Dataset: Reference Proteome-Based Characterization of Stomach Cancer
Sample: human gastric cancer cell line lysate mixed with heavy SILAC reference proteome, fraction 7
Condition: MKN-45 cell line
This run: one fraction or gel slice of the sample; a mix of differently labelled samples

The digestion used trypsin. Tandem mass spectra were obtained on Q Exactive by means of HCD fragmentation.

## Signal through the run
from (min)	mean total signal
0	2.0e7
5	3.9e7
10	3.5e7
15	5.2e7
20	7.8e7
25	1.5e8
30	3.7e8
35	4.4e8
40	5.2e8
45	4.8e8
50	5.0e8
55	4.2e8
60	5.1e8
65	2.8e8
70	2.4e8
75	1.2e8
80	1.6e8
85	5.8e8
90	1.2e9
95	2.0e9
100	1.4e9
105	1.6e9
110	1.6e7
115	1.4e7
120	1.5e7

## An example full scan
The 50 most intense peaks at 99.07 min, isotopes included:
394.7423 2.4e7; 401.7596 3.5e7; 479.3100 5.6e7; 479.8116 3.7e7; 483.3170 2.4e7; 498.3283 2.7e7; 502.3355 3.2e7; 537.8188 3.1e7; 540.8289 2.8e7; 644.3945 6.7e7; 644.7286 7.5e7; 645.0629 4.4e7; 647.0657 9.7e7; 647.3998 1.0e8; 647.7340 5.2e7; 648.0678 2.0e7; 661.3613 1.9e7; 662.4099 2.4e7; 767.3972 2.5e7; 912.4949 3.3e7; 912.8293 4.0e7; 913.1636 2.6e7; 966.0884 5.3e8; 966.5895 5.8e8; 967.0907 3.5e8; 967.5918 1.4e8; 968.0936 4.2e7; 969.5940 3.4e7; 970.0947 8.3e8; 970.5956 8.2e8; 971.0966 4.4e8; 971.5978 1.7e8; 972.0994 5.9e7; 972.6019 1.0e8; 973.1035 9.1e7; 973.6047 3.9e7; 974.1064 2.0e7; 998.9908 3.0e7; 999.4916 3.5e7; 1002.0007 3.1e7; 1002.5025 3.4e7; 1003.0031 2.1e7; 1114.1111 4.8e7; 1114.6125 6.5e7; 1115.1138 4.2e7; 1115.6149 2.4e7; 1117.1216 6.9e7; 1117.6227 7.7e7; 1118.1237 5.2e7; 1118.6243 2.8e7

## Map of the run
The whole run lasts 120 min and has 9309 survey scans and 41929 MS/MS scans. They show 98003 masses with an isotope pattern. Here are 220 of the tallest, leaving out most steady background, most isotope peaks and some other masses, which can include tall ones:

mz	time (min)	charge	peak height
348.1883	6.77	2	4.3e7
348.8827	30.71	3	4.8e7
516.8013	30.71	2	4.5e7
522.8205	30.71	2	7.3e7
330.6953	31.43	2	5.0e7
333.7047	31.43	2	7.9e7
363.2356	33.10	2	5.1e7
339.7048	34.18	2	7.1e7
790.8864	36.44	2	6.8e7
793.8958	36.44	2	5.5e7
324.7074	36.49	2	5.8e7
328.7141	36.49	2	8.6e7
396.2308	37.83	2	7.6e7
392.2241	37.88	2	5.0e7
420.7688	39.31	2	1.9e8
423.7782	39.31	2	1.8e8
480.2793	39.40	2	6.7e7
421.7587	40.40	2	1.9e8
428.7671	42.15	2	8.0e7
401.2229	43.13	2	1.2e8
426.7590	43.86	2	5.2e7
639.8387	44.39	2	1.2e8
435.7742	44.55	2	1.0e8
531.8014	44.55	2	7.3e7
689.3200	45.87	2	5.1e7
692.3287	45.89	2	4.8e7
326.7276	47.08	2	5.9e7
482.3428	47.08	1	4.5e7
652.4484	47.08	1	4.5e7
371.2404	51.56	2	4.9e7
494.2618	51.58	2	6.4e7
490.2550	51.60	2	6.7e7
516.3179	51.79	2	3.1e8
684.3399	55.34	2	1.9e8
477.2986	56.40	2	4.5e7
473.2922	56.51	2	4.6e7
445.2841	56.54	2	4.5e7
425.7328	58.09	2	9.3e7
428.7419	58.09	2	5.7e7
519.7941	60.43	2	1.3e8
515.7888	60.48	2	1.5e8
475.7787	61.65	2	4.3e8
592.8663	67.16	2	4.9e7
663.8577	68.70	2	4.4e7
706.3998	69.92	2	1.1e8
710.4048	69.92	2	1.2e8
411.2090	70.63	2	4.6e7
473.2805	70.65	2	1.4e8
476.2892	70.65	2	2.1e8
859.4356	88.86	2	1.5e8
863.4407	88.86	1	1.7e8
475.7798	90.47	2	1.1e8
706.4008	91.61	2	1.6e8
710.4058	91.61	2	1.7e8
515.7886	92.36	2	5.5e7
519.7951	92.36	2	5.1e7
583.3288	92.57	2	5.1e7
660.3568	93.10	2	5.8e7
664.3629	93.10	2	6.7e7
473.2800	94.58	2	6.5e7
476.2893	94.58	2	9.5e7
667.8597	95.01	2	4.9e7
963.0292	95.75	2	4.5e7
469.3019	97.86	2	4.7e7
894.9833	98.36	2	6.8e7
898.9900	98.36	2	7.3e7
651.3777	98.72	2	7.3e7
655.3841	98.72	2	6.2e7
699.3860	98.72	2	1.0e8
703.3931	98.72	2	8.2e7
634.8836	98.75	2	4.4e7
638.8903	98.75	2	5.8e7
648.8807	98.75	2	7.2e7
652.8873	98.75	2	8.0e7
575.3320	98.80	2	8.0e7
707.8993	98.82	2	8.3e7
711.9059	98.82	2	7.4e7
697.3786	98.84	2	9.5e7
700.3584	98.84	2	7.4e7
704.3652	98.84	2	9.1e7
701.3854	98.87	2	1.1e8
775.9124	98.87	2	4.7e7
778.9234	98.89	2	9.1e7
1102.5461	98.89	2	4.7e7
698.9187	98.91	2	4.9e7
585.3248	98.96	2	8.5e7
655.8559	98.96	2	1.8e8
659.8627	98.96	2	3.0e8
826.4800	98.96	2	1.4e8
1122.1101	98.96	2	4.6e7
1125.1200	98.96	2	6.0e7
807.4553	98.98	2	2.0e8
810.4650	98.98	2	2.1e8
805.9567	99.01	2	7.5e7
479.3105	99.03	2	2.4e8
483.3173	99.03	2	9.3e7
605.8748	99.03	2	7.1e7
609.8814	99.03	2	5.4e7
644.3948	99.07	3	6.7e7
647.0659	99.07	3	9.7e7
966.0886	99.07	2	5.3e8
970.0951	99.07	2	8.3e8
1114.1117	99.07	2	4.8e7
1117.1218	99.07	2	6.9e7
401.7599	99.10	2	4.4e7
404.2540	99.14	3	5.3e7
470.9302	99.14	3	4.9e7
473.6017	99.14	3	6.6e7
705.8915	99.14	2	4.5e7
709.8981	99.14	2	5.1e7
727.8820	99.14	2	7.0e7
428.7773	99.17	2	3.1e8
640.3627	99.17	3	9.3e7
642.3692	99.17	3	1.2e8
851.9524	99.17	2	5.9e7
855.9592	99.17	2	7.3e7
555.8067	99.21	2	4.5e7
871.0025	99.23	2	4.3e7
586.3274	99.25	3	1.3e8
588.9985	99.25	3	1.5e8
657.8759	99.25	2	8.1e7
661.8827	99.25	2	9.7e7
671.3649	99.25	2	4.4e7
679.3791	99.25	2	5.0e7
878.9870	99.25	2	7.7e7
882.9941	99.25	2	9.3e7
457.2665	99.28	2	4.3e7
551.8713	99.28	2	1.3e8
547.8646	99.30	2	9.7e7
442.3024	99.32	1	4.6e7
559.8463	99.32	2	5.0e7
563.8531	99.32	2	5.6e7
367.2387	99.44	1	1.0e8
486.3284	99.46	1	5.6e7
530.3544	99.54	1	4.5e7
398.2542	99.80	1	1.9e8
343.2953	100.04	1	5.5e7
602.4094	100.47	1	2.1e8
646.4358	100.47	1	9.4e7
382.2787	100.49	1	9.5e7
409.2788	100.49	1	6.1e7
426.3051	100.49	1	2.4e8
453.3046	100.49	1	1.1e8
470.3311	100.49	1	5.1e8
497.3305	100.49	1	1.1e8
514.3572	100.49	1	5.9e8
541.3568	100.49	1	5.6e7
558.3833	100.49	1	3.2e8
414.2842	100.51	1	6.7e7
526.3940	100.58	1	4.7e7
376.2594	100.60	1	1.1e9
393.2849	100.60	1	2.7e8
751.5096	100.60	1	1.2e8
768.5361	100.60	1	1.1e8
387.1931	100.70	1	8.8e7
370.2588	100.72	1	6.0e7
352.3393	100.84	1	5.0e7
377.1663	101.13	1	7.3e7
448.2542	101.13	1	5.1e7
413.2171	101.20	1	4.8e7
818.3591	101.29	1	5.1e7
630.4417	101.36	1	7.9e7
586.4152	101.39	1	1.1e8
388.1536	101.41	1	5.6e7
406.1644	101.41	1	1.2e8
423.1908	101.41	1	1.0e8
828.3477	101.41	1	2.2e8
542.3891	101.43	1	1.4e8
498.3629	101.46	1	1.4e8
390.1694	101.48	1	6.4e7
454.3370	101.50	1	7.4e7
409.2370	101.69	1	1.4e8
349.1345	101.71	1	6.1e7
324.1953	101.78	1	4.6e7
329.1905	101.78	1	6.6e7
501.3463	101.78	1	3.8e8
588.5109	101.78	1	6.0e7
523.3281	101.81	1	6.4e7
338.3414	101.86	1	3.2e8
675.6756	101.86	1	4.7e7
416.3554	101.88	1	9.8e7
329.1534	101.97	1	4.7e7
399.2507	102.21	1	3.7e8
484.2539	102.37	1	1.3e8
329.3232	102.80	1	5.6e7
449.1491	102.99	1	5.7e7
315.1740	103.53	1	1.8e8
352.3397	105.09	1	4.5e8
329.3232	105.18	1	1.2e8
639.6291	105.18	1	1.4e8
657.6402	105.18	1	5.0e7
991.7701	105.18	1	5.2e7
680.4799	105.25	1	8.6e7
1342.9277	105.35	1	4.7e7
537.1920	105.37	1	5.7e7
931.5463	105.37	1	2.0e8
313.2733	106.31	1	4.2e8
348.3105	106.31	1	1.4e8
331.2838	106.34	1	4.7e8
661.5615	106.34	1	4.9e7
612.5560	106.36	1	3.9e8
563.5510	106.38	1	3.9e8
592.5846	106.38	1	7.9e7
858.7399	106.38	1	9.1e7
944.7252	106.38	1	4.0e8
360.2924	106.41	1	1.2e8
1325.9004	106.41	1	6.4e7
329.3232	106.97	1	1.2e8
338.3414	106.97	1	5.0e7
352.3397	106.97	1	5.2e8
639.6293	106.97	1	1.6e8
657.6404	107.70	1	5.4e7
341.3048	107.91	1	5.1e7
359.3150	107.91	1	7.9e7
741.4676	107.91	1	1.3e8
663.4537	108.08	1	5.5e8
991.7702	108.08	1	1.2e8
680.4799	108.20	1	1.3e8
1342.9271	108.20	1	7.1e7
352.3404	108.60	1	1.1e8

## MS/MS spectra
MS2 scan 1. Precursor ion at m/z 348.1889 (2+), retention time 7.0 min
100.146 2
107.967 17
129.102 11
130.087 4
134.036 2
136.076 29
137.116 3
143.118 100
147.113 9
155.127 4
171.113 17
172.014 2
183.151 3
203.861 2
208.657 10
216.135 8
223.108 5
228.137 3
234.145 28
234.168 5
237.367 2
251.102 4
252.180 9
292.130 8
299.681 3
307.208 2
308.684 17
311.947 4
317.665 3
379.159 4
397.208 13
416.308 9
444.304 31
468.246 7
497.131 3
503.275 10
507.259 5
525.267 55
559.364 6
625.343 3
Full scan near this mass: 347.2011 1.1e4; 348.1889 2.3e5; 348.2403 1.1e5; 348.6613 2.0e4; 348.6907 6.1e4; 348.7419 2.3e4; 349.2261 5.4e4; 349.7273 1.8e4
Candidate sequences:
- AVGAYSK	confident
Protein: Protease 1 (P15636, Achromobacter lyticus), a common contaminant
Fragment annotation:
100.146 2 none
107.967 17 none
129.102 11 y1-H2O+
130.087 4 y1-NH3+
134.036 2 none
136.076 29 immonium Y
137.116 3 none
143.118 100 a2+
147.113 9 y1+
155.127 4 none
171.113 17 b2+
172.014 2 none
183.151 3 none
203.861 2 none
208.657 10 none
216.135 8 y2-H2O+
223.108 5 int. YS-CO
228.137 3 b3+
234.145 28 y2+
234.168 5 none
237.367 2 none
251.102 4 int. YS
252.180 9 none
292.130 8 int. GAY
299.681 3 none
307.208 2 none
308.684 17 none
311.947 4 none
317.665 3 none
379.159 4 int. GAYS
397.208 13 y3+
416.308 9 none
444.304 31 none
468.246 7 y4+
497.131 3 none
503.275 10 none
507.259 5 y5-H2O+
525.267 55 y5+
559.364 6 none
625.343 3 none

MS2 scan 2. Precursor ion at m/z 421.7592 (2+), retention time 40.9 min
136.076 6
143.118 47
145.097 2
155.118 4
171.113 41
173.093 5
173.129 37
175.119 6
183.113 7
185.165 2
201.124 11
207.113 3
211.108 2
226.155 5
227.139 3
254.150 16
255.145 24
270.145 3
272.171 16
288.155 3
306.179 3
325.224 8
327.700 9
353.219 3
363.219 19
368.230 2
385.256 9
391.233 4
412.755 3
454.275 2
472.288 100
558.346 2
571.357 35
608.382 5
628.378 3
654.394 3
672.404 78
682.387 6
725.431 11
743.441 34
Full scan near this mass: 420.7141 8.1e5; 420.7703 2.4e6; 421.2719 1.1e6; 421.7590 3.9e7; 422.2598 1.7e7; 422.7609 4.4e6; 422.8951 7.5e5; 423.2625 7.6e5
Candidate sequences:
- VATVSLPR	confident
Protein: Trypsin (P00761, Sus scrofa), a common contaminant
Fragment annotation:
136.076 6 none
143.118 47 a2+
145.097 2 int. AT-CO
155.118 4 none
171.113 41 b2+
173.093 5 int. AT
173.129 37 int. TV-CO
175.119 6 y1+
183.113 7 int. TV-H2O
185.165 2 none
201.124 11 int. TV
207.113 3 none
211.108 2 none
226.155 5 none
227.139 3 none
254.150 16 b3-H2O+
255.145 24 y2-NH3+
270.145 3 int. TVS-H2O
272.171 16 y2+
288.155 3 int. TVS
306.179 3 none
325.224 8 none
327.700 9 y6-H2O++
353.219 3 b4-H2O+
363.219 19 y7-H2O++
368.230 2 y3-NH3+
385.256 9 y3+
391.233 4 none
412.755 3 prec-H2O++
454.275 2 y4-H2O+
472.288 100 y4+
558.346 2 none
571.357 35 y5+
608.382 5 none
628.378 3 none
654.394 3 y6-H2O+
672.404 78 y6+
682.387 6 none
725.431 11 y7-H2O+
743.441 34 y7+

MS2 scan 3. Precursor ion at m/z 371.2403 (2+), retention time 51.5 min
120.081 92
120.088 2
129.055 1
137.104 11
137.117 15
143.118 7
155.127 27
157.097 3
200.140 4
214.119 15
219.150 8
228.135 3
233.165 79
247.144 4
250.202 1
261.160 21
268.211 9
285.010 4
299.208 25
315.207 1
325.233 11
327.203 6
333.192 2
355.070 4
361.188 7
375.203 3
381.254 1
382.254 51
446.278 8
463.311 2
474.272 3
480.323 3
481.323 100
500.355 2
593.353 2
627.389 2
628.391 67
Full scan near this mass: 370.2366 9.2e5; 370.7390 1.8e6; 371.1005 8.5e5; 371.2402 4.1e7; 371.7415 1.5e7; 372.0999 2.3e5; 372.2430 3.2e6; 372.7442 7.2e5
Candidate sequences:
- LFVGGIK[Label:13C(6)15N(2)]	possible
- IFVGGIK[Label:13C(6)15N(2)]	unlikely
- LFVGGLK[Label:13C(6)15N(2)]	unlikely
Protein: Heterogeneous nuclear ribonucleoproteins A2/B1 (HNRNPA2B1, P22626) (or a close relative)
Fragment annotation, taking the likeliest candidate:
120.081 92 immonium F
120.088 2 none
129.055 1 none
137.104 11 none
137.117 15 y1-H2O+
143.118 7 none
155.127 27 y1+
157.097 3 int. VG
200.140 4 none
214.119 15 int. VGG
219.150 8 int. FV-CO
228.135 3 int. GGI
233.165 79 a2+
247.144 4 int. FV
250.202 1 y2-H2O+
261.160 21 b2+
268.211 9 y2+
285.010 4 none
299.208 25 none
315.207 1 none
325.233 11 y3+
327.203 6 int. VGGI
333.192 2 none
355.070 4 none
361.188 7 int. FVGG
375.203 3 none
381.254 1 none
382.254 51 y4+
446.278 8 a5+
463.311 2 none
474.272 3 b5+
480.323 3 none
481.323 100 y5+
500.355 2 none
593.353 2 none
627.389 2 none
628.391 67 y6+

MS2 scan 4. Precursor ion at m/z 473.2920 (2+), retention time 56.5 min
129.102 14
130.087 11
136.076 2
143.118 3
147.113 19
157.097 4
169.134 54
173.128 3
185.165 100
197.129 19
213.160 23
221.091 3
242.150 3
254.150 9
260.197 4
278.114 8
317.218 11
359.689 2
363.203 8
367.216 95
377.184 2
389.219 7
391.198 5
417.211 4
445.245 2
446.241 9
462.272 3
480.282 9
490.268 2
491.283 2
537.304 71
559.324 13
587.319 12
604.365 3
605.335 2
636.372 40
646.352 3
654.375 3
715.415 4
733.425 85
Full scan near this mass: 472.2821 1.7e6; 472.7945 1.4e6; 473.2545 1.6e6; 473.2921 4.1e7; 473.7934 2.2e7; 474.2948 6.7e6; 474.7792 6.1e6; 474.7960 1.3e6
Candidate sequences:
- LVPVGYGIK	confident
Protein: Elongation factor 1-beta (EEF1B2, P24534)
Fragment annotation:
129.102 14 y1-H2O+
130.087 11 y1-NH3+
136.076 2 immonium Y
143.118 3 none
147.113 19 y1+
157.097 4 int. VG
169.134 54 int. VP-CO
173.128 3 none
185.165 100 a2+
197.129 19 int. VP
213.160 23 b2+
221.091 3 int. GY
242.150 3 none
254.150 9 int. PVG
260.197 4 y2+
278.114 8 int. GYG
317.218 11 y3+
359.689 2 none
363.203 8 none
367.216 95 y7++
377.184 2 int. VGYG
389.219 7 none
391.198 5 int. GYGI
417.211 4 int. PVGY
445.245 2 none
446.241 9 none
462.272 3 y4-H2O+
480.282 9 y4+
490.268 2 none
491.283 2 none
537.304 71 y5+
559.324 13 none
587.319 12 int. PVGYGI
604.365 3 none
605.335 2 none
636.372 40 y6+
646.352 3 none
654.375 3 none
715.415 4 none
733.425 85 y7+

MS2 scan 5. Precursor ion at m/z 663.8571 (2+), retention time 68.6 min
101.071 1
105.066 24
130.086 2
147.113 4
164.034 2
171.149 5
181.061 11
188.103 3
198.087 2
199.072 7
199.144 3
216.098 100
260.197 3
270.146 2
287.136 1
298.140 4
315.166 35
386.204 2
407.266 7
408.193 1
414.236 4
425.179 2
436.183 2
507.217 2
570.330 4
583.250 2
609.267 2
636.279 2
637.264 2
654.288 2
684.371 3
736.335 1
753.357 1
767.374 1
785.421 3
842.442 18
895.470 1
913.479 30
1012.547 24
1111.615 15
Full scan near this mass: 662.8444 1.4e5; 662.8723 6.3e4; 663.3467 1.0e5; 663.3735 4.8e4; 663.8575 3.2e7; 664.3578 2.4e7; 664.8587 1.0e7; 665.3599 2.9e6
Candidate sequences:
- SQVVAGTNYFIK	confident
Protein: Cystatin-B (CSTB, P04080)
Fragment annotation:
101.071 1 immonium Q
105.066 24 none
130.086 2 y1-NH3+
147.113 4 y1+
164.034 2 none
171.149 5 int. VV-CO
181.061 11 none
188.103 3 a2+
198.087 2 b2-H2O+
199.072 7 b2-NH3+
199.144 3 int. VV
216.098 100 b2+
260.197 3 y2+
270.146 2 none
287.136 1 none
298.140 4 b3-NH3+
315.166 35 b3+
386.204 2 none
407.266 7 y3+
408.193 1 none
414.236 4 b4+
425.179 2 int. NYF
436.183 2 int. GTNY
507.217 2 none
570.330 4 y4+
583.250 2 none
609.267 2 none
636.279 2 none
637.264 2 none
654.288 2 none
684.371 3 y5+
736.335 1 none
753.357 1 none
767.374 1 none
785.421 3 y6+
842.442 18 y7+
895.470 1 y8-H2O+
913.479 30 y8+
1012.547 24 y9+
1111.615 15 y10+

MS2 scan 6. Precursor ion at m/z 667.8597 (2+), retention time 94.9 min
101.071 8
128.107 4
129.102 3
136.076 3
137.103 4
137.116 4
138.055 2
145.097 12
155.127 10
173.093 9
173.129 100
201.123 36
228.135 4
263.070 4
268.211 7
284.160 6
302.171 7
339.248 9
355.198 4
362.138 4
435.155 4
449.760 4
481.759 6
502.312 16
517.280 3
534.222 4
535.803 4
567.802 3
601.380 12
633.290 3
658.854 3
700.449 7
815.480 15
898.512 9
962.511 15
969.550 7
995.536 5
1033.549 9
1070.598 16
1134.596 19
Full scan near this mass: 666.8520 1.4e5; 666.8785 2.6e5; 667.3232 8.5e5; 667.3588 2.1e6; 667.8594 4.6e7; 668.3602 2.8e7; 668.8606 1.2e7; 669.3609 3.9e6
Candidate sequences:
- TVTAM[Oxidation]DVVYALK[Label:13C(6)15N(2)]	confident
Protein: Histone H4 (H4C1, P62805)
Fragment annotation:
101.071 8 none
128.107 4 none
129.102 3 none
136.076 3 immonium Y
137.103 4 none
137.116 4 y1-H2O+
138.055 2 none
145.097 12 int. TA-CO
155.127 10 y1+
173.093 9 int. TA
173.129 100 a2+
201.123 36 b2+
228.135 4 none
263.070 4 int. M[Oxidation]D
268.211 7 y2+
284.160 6 b3-H2O+
302.171 7 b3+
339.248 9 y3+
355.198 4 b4-H2O+
362.138 4 int. M[Oxidation]DV
435.155 4 int. TAM[Oxidation]D
449.760 4 y8-CH4SO++
481.759 6 y8++
502.312 16 y4+
517.280 3 y9++
534.222 4 none
535.803 4 y10-CH4SO++
567.802 3 y10++
601.380 12 y5+
633.290 3 none
658.854 3 prec-H2O++
700.449 7 y6+
815.480 15 y7+
898.512 9 y8-CH4SO+
962.511 15 y8+
969.550 7 y9-CH4SO+
995.536 5 none
1033.549 9 y9+
1070.598 16 y10-CH4SO+
1134.596 19 y10+

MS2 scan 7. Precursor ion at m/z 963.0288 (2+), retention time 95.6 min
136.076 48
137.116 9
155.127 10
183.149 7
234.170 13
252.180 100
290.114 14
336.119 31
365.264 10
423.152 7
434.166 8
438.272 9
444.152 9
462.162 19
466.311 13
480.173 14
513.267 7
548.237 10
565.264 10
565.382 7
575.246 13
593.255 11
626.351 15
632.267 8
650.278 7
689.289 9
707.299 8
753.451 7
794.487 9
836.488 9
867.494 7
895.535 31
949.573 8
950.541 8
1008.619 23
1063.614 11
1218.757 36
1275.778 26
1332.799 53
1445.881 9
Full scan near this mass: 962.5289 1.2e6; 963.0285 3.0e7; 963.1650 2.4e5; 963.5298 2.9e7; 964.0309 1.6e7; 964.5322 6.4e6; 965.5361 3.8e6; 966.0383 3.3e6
Candidate sequences:
- GSYGDLGGPIITTQVTIPK[Label:13C(6)15N(2)]	confident
Protein: Heterogeneous nuclear ribonucleoprotein K (HNRNPK, P61978)
Fragment annotation:
136.076 48 immonium Y
137.116 9 y1-H2O+
155.127 10 y1+
183.149 7 none
234.170 13 y2-H2O+
252.180 100 y2+
290.114 14 b3-H2O+
336.119 31 int. YGD
365.264 10 y3+
423.152 7 int. SYGD
434.166 8 none
438.272 9 none
444.152 9 none
462.162 19 b5-H2O+
466.311 13 y4+
480.173 14 b5+
513.267 7 none
548.237 10 none
565.264 10 a6+
565.382 7 y5+
575.246 13 b6-H2O+
593.255 11 b6+
626.351 15 none
632.267 8 b7-H2O+
650.278 7 b7+
689.289 9 b8-H2O+
707.299 8 b8+
753.451 7 none
794.487 9 y7+
836.488 9 none
867.494 7 none
895.535 31 y8+
949.573 8 none
950.541 8 none
1008.619 23 y9+
1063.614 11 none
1218.757 36 y11+
1275.778 26 y12+
1332.799 53 y13+
1445.881 9 y14+

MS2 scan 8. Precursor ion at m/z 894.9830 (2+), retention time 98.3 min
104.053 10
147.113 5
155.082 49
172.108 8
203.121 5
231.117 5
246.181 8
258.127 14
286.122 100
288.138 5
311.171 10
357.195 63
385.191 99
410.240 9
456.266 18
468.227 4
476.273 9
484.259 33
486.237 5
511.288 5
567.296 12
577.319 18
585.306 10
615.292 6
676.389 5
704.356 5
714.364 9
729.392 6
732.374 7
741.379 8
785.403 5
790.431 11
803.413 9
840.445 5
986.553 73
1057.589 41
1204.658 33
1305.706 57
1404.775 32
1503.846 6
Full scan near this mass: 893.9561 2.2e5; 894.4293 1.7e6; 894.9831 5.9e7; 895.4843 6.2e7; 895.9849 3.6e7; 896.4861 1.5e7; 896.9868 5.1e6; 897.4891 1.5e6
Candidate sequences:
- PGMVVTFAPVNVTTEVK	confident
Protein: Elongation factor 1-alpha 1 (EEF1A1, P68104) (or a close relative)
Fragment annotation:
104.053 10 immonium M
147.113 5 y1+
155.082 49 b2+
172.108 8 none
203.121 5 int. MV-CO
231.117 5 int. MV
246.181 8 y2+
258.127 14 a3+
286.122 100 b3+
288.138 5 int. GMV
311.171 10 int. PVN
357.195 63 a4+
385.191 99 b4+
410.240 9 int. PVNV
456.266 18 a5+
468.227 4 none
476.273 9 y4+
484.259 33 b5+
486.237 5 none
511.288 5 int. PVNVT
567.296 12 b6-H2O+
577.319 18 y5+
585.306 10 b6+
615.292 6 none
676.389 5 y6+
704.356 5 none
714.364 9 b7-H2O+
729.392 6 none
732.374 7 b7+
741.379 8 none
785.403 5 b8-H2O+
790.431 11 y7+
803.413 9 b8+
840.445 5 none
986.553 73 y9+
1057.589 41 y10+
1204.658 33 y11+
1305.706 57 y12+
1404.775 32 y13+
1503.846 6 y14+

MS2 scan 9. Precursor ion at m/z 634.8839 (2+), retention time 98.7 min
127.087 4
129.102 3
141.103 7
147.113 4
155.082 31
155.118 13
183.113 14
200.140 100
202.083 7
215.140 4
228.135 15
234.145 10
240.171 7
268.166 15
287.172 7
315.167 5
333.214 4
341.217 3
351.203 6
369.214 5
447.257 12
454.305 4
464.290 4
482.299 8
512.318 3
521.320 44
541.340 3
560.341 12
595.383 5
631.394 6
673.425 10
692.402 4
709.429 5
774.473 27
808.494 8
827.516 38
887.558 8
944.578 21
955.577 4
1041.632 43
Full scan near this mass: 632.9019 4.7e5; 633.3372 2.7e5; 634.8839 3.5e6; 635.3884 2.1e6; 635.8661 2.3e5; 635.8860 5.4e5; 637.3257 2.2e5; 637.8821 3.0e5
Candidate sequences:
- NIPGITLLNVSK	confident
Protein: Large ribosomal subunit protein uL4 (RPL4, P36578)
Fragment annotation:
127.087 4 int. PG-CO
129.102 3 y1-H2O+
141.103 7 none
147.113 4 y1+
155.082 31 int. PG
155.118 13 none
183.113 14 none
200.140 100 a2+
202.083 7 none
215.140 4 int. IT
228.135 15 b2+
234.145 10 y2+
240.171 7 none
268.166 15 int. IPG
287.172 7 none
315.167 5 none
333.214 4 y3+
341.217 3 int. LLN
351.203 6 none
369.214 5 int. PGIT
447.257 12 y4+
454.305 4 none
464.290 4 none
482.299 8 int. PGITL
512.318 3 y10-H2O++
521.320 44 y10++
541.340 3 none
560.341 12 y5+
595.383 5 int. PGITLL
631.394 6 none
673.425 10 y6+
692.402 4 b7-NH3+
709.429 5 b7+
774.473 27 y7+
808.494 8 none
827.516 38 none
887.558 8 y8+
944.578 21 y9+
955.577 4 none
1041.632 43 y10+

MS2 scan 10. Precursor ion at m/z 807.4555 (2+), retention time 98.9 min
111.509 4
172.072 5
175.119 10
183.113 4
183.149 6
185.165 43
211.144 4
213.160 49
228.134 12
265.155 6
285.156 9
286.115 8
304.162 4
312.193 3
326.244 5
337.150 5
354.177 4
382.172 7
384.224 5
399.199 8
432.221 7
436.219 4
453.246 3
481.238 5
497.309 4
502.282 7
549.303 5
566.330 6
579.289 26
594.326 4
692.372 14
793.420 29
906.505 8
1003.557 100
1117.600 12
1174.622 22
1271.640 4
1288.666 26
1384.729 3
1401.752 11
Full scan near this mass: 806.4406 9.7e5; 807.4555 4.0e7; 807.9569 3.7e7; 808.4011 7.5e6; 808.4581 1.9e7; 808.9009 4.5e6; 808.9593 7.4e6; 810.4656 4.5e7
Candidate sequences:
- LVINGNPITIFQER	confident
Protein: Glyceraldehyde-3-phosphate dehydrogenase (GAPDH, P04406)
Fragment annotation:
111.509 4 none
172.072 5 int. NG
175.119 10 y1+
183.113 4 none
183.149 6 int. PI-CO
185.165 43 a2+
211.144 4 int. PI
213.160 49 b2+
228.134 12 int. IN
265.155 6 none
285.156 9 int. ING
286.115 8 int. NGN
304.162 4 y2+
312.193 3 int. PIT
326.244 5 b3+
337.150 5 none
354.177 4 none
382.172 7 none
384.224 5 int. VING
399.199 8 int. INGN
432.221 7 y3+
436.219 4 none
453.246 3 none
481.238 5 none
497.309 4 b5+
502.282 7 y8++
549.303 5 none
566.330 6 none
579.289 26 y4+
594.326 4 b6-NH3+
692.372 14 y5+
793.420 29 y6+
906.505 8 y7+
1003.557 100 y8+
1117.600 12 y9+
1174.622 22 y10+
1271.640 4 y11-NH3+
1288.666 26 y11+
1384.729 3 y12-NH3+
1401.752 11 y12+

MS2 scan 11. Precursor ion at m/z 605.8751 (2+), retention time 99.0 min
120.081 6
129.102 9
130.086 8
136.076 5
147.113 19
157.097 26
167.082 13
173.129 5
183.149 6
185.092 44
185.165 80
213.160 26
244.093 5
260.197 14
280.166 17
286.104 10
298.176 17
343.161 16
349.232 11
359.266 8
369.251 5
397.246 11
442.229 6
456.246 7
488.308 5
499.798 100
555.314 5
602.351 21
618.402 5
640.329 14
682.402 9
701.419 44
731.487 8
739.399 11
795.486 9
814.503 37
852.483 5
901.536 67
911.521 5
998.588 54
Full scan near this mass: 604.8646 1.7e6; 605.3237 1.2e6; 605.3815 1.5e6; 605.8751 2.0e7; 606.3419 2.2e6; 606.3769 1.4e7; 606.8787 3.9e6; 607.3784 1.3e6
Candidate sequences:
- VLPSIVNEVLK	confident
Protein: Prohibitin-2 (PHB2, Q99623)
Fragment annotation:
120.081 6 none
129.102 9 y1-H2O+
130.086 8 y1-NH3+
136.076 5 none
147.113 19 y1+
157.097 26 int. PS-CO
167.082 13 int. PS-H2O
173.129 5 none
183.149 6 none
185.092 44 int. PS
185.165 80 a2+
213.160 26 b2+
244.093 5 int. NE
260.197 14 y2+
280.166 17 int. LPS-H2O
286.104 10 none
298.176 17 int. LPS
343.161 16 int. VNE
349.232 11 none
359.266 8 y3+
369.251 5 a4+
397.246 11 b4+
442.229 6 int. VNEV
456.246 7 int. IVNE
488.308 5 y4+
499.798 100 y9++
555.314 5 none
602.351 21 y5+
618.402 5 none
640.329 14 int. PSIVNE
682.402 9 none
701.419 44 y6+
731.487 8 none
739.399 11 none
795.486 9 none
814.503 37 y7+
852.483 5 b8+
901.536 67 y8+
911.521 5 none
998.588 54 y9+

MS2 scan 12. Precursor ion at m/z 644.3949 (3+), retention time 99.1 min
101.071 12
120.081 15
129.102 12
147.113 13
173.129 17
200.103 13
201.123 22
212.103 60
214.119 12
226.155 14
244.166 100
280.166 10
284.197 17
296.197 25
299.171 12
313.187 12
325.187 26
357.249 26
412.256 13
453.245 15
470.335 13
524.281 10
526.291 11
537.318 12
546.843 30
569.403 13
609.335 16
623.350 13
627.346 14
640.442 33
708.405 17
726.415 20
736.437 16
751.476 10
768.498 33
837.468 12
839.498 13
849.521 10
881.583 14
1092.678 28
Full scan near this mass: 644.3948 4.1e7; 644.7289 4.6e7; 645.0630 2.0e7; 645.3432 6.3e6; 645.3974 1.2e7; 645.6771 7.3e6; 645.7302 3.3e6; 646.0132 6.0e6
Candidate sequences:
- VTIAQGGVLPNIQAVLLPK	confident
Protein: Histone H2AX (H2AX, P16104) (or a close relative)
Fragment annotation:
101.071 12 immonium Q
120.081 15 none
129.102 12 y1-H2O+
147.113 13 y1+
173.129 17 a2+
200.103 13 int. AQ
201.123 22 b2+
212.103 60 int. PN
214.119 12 int. GGV
226.155 14 y2-H2O+
244.166 100 y2+
280.166 10 none
284.197 17 int. AVL
296.197 25 b3-H2O+
299.171 12 int. QAV
313.187 12 int. IAQ
325.187 26 int. LPN
357.249 26 y3+
412.256 13 int. IQAV
453.245 15 int. PNIQ
470.335 13 y4+
524.281 10 int. PNIQA
526.291 11 none
537.318 12 none
546.843 30 y10++
569.403 13 y5+
609.335 16 b7-H2O+
623.350 13 int. PNIQAV
627.346 14 b7+
640.442 33 y6+
708.405 17 b8-H2O+
726.415 20 b8+
736.437 16 none
751.476 10 y7-NH3+
768.498 33 y7+
837.468 12 none
839.498 13 b9+
849.521 10 none
881.583 14 y8+
1092.678 28 y10+

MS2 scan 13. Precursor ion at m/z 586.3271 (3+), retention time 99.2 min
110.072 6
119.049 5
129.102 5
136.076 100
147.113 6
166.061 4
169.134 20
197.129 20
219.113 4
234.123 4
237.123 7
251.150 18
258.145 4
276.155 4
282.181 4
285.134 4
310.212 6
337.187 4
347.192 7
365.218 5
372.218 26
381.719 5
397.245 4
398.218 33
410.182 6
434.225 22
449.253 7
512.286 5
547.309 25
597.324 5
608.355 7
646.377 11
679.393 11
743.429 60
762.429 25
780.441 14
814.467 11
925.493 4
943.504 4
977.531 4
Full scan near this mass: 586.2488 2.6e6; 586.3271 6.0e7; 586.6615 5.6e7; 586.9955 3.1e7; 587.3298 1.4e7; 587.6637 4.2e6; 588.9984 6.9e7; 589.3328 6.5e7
Candidate sequences:
- IHFPLATYAPVISAEK	confident
Protein: Tubulin alpha-1B chain (TUBA1B, P68363) (or a close relative)
Fragment annotation:
110.072 6 immonium H
119.049 5 none
129.102 5 y1-H2O+
136.076 100 immonium Y
147.113 6 y1+
166.061 4 none
169.134 20 int. PV-CO
197.129 20 int. PV
219.113 4 none
234.123 4 none
237.123 7 none
251.150 18 b2+
258.145 4 y2-H2O+
276.155 4 y2+
282.181 4 int. PLA
285.134 4 int. HF
310.212 6 int. PVI
337.187 4 none
347.192 7 y3+
365.218 5 none
372.218 26 y7++
381.719 5 b7-H2O++
397.245 4 int. PVIS
398.218 33 b3+
410.182 6 none
434.225 22 y4+
449.253 7 none
512.286 5 none
547.309 25 y5+
597.324 5 int. PVISAE
608.355 7 b5+
646.377 11 y6+
679.393 11 b6+
743.429 60 y7+
762.429 25 b7-H2O+
780.441 14 b7+
814.467 11 y8+
925.493 4 b8-H2O+
943.504 4 b8+
977.531 4 y9+

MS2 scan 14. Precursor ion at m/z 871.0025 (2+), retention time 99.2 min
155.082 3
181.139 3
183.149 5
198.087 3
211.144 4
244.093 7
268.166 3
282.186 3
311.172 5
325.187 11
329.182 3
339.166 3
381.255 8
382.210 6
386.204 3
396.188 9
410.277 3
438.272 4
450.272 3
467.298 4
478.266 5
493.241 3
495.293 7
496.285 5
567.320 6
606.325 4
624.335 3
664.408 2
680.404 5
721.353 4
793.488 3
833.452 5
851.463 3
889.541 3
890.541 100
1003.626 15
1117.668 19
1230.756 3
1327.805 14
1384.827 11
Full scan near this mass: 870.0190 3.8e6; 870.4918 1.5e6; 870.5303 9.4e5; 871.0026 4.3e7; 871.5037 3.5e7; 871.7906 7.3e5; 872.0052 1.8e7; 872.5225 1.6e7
Candidate sequences:
- EGGLGPLNIPLLADVTR[Label:13C(6)]	confident
Protein: Peroxiredoxin-2 (PRDX2, P32119)
Fragment annotation:
155.082 3 int. GP
181.139 3 y1+
183.149 5 int. PL-CO
198.087 3 none
211.144 4 int. PL
244.093 7 b3+
268.166 3 int. LGP
282.186 3 y2+
311.172 5 none
325.187 11 int. PLN
329.182 3 none
339.166 3 b4-H2O+
381.255 8 y3+
382.210 6 int. GPLN
386.204 3 none
396.188 9 b5-H2O+
410.277 3 none
438.272 4 int. PLNI
450.272 3 none
467.298 4 none
478.266 5 none
493.241 3 b6-H2O+
495.293 7 none
496.285 5 y4+
567.320 6 y5+
606.325 4 b7-H2O+
624.335 3 b7+
664.408 2 y12++
680.404 5 y6+
721.353 4 b8-NH3+
793.488 3 y7+
833.452 5 b9-H2O+
851.463 3 b9+
889.541 3 none
890.541 100 y8+
1003.626 15 y9+
1117.668 19 y10+
1230.756 3 y11+
1327.805 14 y12+
1384.827 11 y13+

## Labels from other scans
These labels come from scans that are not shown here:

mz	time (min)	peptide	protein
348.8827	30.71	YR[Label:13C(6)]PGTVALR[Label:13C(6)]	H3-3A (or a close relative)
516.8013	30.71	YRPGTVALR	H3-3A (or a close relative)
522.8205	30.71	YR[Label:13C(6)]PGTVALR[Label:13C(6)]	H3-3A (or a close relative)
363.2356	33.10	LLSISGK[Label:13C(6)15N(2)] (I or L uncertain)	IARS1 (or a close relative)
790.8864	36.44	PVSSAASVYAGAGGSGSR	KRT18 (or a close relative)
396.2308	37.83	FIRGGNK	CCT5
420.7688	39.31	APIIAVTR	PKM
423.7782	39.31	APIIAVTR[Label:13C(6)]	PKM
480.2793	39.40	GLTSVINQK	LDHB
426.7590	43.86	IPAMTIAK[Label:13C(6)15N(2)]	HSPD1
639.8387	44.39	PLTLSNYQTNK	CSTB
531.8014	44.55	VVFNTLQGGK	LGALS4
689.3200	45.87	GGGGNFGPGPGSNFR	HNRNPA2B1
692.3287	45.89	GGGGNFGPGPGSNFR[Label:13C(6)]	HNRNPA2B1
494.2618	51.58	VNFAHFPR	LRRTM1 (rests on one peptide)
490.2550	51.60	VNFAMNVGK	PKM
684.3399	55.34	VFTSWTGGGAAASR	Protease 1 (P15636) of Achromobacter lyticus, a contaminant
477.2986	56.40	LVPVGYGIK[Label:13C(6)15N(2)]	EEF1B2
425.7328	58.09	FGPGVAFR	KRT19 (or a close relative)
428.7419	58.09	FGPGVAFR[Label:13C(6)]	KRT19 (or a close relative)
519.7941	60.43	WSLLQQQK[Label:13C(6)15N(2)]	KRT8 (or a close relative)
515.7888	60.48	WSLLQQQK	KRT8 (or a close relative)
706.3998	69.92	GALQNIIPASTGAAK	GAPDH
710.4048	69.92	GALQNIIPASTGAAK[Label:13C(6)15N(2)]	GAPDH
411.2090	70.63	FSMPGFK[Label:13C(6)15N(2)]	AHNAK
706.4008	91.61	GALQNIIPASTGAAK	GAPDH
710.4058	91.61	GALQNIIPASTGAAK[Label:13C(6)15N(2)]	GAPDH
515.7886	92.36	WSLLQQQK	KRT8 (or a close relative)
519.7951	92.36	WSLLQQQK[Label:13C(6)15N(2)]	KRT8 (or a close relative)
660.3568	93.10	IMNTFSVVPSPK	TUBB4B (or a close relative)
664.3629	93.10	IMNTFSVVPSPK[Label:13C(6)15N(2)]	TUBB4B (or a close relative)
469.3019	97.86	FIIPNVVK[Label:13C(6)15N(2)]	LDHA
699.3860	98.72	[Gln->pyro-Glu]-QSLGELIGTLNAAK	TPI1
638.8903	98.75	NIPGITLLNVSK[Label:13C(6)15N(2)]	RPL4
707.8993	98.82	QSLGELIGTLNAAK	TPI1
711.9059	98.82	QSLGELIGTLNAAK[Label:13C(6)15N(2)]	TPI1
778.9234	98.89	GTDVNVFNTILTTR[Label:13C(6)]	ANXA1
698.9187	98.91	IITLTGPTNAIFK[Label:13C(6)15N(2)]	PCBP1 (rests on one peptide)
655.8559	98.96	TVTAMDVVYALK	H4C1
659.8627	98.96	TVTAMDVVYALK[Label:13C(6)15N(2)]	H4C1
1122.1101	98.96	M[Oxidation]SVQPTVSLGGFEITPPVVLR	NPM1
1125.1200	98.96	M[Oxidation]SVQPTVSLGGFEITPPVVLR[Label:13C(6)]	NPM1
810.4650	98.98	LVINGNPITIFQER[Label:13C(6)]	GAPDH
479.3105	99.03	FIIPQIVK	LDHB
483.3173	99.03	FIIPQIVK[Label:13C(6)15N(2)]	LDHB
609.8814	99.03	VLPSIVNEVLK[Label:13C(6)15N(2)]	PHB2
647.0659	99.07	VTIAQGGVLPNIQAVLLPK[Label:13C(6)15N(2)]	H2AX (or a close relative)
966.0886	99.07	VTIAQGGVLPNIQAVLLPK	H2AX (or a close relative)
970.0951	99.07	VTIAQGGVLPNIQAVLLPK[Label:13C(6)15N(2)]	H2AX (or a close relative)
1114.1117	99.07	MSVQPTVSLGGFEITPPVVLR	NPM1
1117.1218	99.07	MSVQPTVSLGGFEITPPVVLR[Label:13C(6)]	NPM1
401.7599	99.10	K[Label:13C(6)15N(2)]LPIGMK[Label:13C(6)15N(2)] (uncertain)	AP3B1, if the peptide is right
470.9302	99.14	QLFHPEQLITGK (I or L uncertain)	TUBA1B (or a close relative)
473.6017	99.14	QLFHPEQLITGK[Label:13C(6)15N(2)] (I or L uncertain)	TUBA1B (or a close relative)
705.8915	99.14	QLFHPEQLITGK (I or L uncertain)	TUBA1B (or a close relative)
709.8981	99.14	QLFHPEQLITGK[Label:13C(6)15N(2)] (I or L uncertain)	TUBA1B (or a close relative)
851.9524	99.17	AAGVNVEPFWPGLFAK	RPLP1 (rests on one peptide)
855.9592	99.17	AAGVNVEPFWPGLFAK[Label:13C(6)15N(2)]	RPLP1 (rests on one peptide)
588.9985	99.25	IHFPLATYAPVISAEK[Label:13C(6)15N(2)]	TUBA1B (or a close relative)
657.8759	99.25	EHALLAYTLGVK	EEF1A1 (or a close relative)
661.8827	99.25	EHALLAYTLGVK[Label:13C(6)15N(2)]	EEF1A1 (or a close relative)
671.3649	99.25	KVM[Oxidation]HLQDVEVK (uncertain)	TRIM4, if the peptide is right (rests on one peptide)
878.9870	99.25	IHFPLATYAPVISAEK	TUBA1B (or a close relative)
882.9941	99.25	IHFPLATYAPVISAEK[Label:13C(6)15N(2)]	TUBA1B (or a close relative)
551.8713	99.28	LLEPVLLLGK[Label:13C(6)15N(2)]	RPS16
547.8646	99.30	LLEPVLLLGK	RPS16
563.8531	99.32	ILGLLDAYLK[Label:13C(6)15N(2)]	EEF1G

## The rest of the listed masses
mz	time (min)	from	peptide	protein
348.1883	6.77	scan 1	AVGAYSK	Protease 1 (P15636) of Achromobacter lyticus, a contaminant
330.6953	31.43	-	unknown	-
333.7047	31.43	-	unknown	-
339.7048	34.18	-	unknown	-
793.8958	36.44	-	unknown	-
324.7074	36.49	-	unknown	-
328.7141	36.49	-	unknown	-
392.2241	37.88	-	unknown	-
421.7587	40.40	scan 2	VATVSLPR	Trypsin (P00761) of Sus scrofa, a contaminant
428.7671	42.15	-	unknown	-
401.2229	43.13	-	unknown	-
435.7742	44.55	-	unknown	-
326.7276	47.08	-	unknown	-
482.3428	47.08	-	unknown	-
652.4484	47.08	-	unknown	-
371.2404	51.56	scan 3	LFVGGIK[Label:13C(6)15N(2)] (I or L uncertain)	HNRNPA2B1 (or a close relative)
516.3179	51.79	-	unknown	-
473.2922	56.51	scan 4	LVPVGYGIK	EEF1B2
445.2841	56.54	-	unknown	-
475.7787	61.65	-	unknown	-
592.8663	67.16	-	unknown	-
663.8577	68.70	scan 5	SQVVAGTNYFIK	CSTB
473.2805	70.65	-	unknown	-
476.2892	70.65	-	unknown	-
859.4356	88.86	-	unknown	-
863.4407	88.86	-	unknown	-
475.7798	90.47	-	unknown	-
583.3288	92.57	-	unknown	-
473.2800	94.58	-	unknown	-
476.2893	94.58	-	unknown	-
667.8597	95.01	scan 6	TVTAM[Oxidation]DVVYALK[Label:13C(6)15N(2)]	H4C1
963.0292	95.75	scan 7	GSYGDLGGPIITTQVTIPK[Label:13C(6)15N(2)]	HNRNPK
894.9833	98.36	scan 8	PGMVVTFAPVNVTTEVK	EEF1A1 (or a close relative)
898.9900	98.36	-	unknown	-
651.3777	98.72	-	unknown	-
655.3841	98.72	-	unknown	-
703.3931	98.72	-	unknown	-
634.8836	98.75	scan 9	NIPGITLLNVSK	RPL4
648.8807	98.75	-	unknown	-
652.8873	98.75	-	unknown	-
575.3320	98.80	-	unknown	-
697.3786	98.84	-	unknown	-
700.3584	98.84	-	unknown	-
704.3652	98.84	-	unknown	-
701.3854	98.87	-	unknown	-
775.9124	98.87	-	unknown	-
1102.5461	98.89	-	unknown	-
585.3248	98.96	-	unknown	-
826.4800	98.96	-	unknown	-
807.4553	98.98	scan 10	LVINGNPITIFQER	GAPDH
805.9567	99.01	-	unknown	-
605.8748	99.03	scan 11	VLPSIVNEVLK	PHB2
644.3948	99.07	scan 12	VTIAQGGVLPNIQAVLLPK	H2AX (or a close relative)
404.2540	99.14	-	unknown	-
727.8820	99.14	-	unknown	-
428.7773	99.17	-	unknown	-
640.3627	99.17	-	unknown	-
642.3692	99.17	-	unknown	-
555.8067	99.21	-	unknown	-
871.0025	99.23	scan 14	EGGLGPLNIPLLADVTR[Label:13C(6)]	PRDX2
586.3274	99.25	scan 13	IHFPLATYAPVISAEK	TUBA1B (or a close relative)
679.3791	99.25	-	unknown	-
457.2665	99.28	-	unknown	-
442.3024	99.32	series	probably a PEG-type polymer or detergent, one of a series 44.026 Da apart in neutral mass	-
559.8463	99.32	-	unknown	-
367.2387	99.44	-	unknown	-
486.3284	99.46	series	probably a PEG-type polymer or detergent, one of a series 44.026 Da apart in neutral mass	-
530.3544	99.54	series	probably a PEG-type polymer or detergent, one of a series 44.026 Da apart in neutral mass	-
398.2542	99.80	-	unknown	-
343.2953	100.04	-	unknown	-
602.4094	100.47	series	probably a PEG-type polymer or detergent, one of a series 44.026 Da apart in neutral mass	-
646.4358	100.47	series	probably a PEG-type polymer or detergent, one of a series 44.026 Da apart in neutral mass	-
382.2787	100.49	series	probably a PEG-type polymer or detergent, one of a series 44.026 Da apart in neutral mass	-
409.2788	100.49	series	probably a PEG-type polymer or detergent, one of a series 44.026 Da apart in neutral mass	-
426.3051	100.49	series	probably a PEG-type polymer or detergent, one of a series 44.026 Da apart in neutral mass	-
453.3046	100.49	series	probably a PEG-type polymer or detergent, one of a series 44.026 Da apart in neutral mass	-
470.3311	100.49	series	probably a PEG-type polymer or detergent, one of a series 44.026 Da apart in neutral mass	-
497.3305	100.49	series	probably a PEG-type polymer or detergent, one of a series 44.026 Da apart in neutral mass	-
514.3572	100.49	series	probably a PEG-type polymer or detergent, one of a series 44.026 Da apart in neutral mass	-
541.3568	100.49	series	probably a PEG-type polymer or detergent, one of a series 44.026 Da apart in neutral mass	-
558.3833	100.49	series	probably a PEG-type polymer or detergent, one of a series 44.026 Da apart in neutral mass	-
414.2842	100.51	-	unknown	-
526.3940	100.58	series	probably a PEG-type polymer or detergent, one of a series 44.026 Da apart in neutral mass	-
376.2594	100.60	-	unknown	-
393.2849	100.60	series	probably a PEG-type polymer or detergent, one of a series 44.026 Da apart in neutral mass	-
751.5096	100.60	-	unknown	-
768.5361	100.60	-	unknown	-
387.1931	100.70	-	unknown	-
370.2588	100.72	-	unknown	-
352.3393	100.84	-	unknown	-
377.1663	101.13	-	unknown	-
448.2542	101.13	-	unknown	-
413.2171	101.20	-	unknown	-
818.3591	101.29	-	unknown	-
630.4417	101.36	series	probably a PEG-type polymer or detergent, one of a series 44.026 Da apart in neutral mass	-
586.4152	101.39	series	probably a PEG-type polymer or detergent, one of a series 44.026 Da apart in neutral mass	-
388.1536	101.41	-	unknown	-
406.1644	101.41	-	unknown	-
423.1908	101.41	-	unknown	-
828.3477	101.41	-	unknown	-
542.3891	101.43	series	probably a PEG-type polymer or detergent, one of a series 44.026 Da apart in neutral mass	-
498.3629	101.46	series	probably a PEG-type polymer or detergent, one of a series 44.026 Da apart in neutral mass	-
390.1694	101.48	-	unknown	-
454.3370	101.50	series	probably a PEG-type polymer or detergent, one of a series 44.026 Da apart in neutral mass	-
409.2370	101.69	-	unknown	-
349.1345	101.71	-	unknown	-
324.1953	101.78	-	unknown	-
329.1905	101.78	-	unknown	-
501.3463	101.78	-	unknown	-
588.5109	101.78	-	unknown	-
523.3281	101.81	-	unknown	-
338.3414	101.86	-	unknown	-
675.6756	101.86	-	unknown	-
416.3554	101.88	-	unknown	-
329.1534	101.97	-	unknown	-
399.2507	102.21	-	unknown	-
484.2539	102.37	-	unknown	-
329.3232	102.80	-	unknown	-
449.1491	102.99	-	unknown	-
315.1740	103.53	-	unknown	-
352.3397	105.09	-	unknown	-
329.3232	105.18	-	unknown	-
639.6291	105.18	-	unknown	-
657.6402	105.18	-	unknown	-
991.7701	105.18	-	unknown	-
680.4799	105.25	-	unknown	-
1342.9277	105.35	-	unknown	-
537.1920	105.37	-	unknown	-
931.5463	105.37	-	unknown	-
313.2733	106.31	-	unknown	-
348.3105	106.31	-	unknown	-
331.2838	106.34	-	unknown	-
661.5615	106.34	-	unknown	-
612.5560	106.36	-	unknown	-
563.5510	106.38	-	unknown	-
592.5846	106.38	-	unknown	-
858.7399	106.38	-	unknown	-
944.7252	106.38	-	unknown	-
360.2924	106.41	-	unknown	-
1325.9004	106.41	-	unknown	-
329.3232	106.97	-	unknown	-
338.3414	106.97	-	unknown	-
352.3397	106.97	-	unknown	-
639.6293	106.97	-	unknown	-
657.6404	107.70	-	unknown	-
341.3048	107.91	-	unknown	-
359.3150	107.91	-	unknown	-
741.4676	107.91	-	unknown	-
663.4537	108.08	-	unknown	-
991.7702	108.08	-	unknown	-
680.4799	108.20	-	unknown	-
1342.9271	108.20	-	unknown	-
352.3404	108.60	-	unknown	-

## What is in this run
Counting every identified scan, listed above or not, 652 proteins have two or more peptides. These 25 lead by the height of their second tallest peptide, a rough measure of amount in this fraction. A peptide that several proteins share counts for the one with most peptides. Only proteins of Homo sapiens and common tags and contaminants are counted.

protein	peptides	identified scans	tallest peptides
Histone H2AX (H2AX, P16104) (or a close relative)	5	33	8.3e8 2.8e8 1.8e8
Glyceraldehyde-3-phosphate dehydrogenase (GAPDH, P04406)	13	116	2.1e8 1.7e8 1.0e8
Triosephosphate isomerase (TPI1, P60174)	3	10	1.1e8 1.0e8 1.1e7
Elongation factor 1-alpha 1 (EEF1A1, P68104) (or a close relative)	11	58	2.7e8 9.7e7 6.8e7
Pyruvate kinase PKM (PKM, P14618)	12	90	1.9e8 6.7e7 1.8e6
Tubulin beta-4B chain (TUBB4B, P68371)	9	86	7.0e7 6.7e7 2.8e7
L-lactate dehydrogenase B chain (LDHB, P07195)	6	42	2.4e8 6.7e7 2.8e7
Tubulin alpha-1B chain (TUBA1B, P68363) (or a close relative)	6	16	1.5e8 6.6e7 1.6e7
Heterogeneous nuclear ribonucleoproteins A2/B1 (HNRNPA2B1, P22626)	3	38	5.1e7 4.9e7 2.9e6
Cystatin-B (CSTB, P04080)	2	29	1.2e8 4.4e7
Protease 1 (P15636, Achromobacter lyticus), a common contaminant	5	36	1.9e8 4.3e7 5.2e6
Keratin, type I cytoskeletal 18 (KRT18, P05783)	20	170	6.8e7 3.9e7 3.6e7
Annexin A1 (ANXA1, P04083)	3	17	9.1e7 3.8e7 1.2e7
Heterogeneous nuclear ribonucleoprotein K (HNRNPK, P61978)	4	66	4.5e7 3.7e7 4.6e6
60 kDa heat shock protein, mitochondrial (HSPD1, P10809)	8	47	5.2e7 3.4e7 2.7e7
Actin, cytoplasmic 2 (ACTG1, P63261) (or a close relative)	13	38	3.2e7 3.2e7 1.5e7
Large ribosomal subunit protein uL30 (RPL7, P18124)	5	15	3.5e7 3.2e7 8.6e6
Alpha-enolase (ENO1, P06733)	14	43	3.6e7 2.8e7 2.7e7
Matrin-3 (MATR3, P43243)	4	15	2.7e7 2.7e7 3.0e6
Fructose-bisphosphate aldolase A (ALDOA, P04075)	7	18	2.6e7 2.6e7 1.7e7
ADP/ATP translocase 3 (SLC25A6, P12236)	8	29	6.1e7 2.5e7 1.7e7
L-lactate dehydrogenase A chain (LDHA, P00338)	6	49	4.7e7 2.4e7 2.2e7
Filamin-B (FLNB, O75369)	19	59	2.4e7 2.2e7 9.5e6
Elongation factor 2 (EEF2, P13639)	9	44	4.1e7 2.2e7 5.0e6
Non-selective voltage-gated ion channel VDAC1 (VDAC1, P21796)	3	23	2.9e7 2.1e7 7.3e6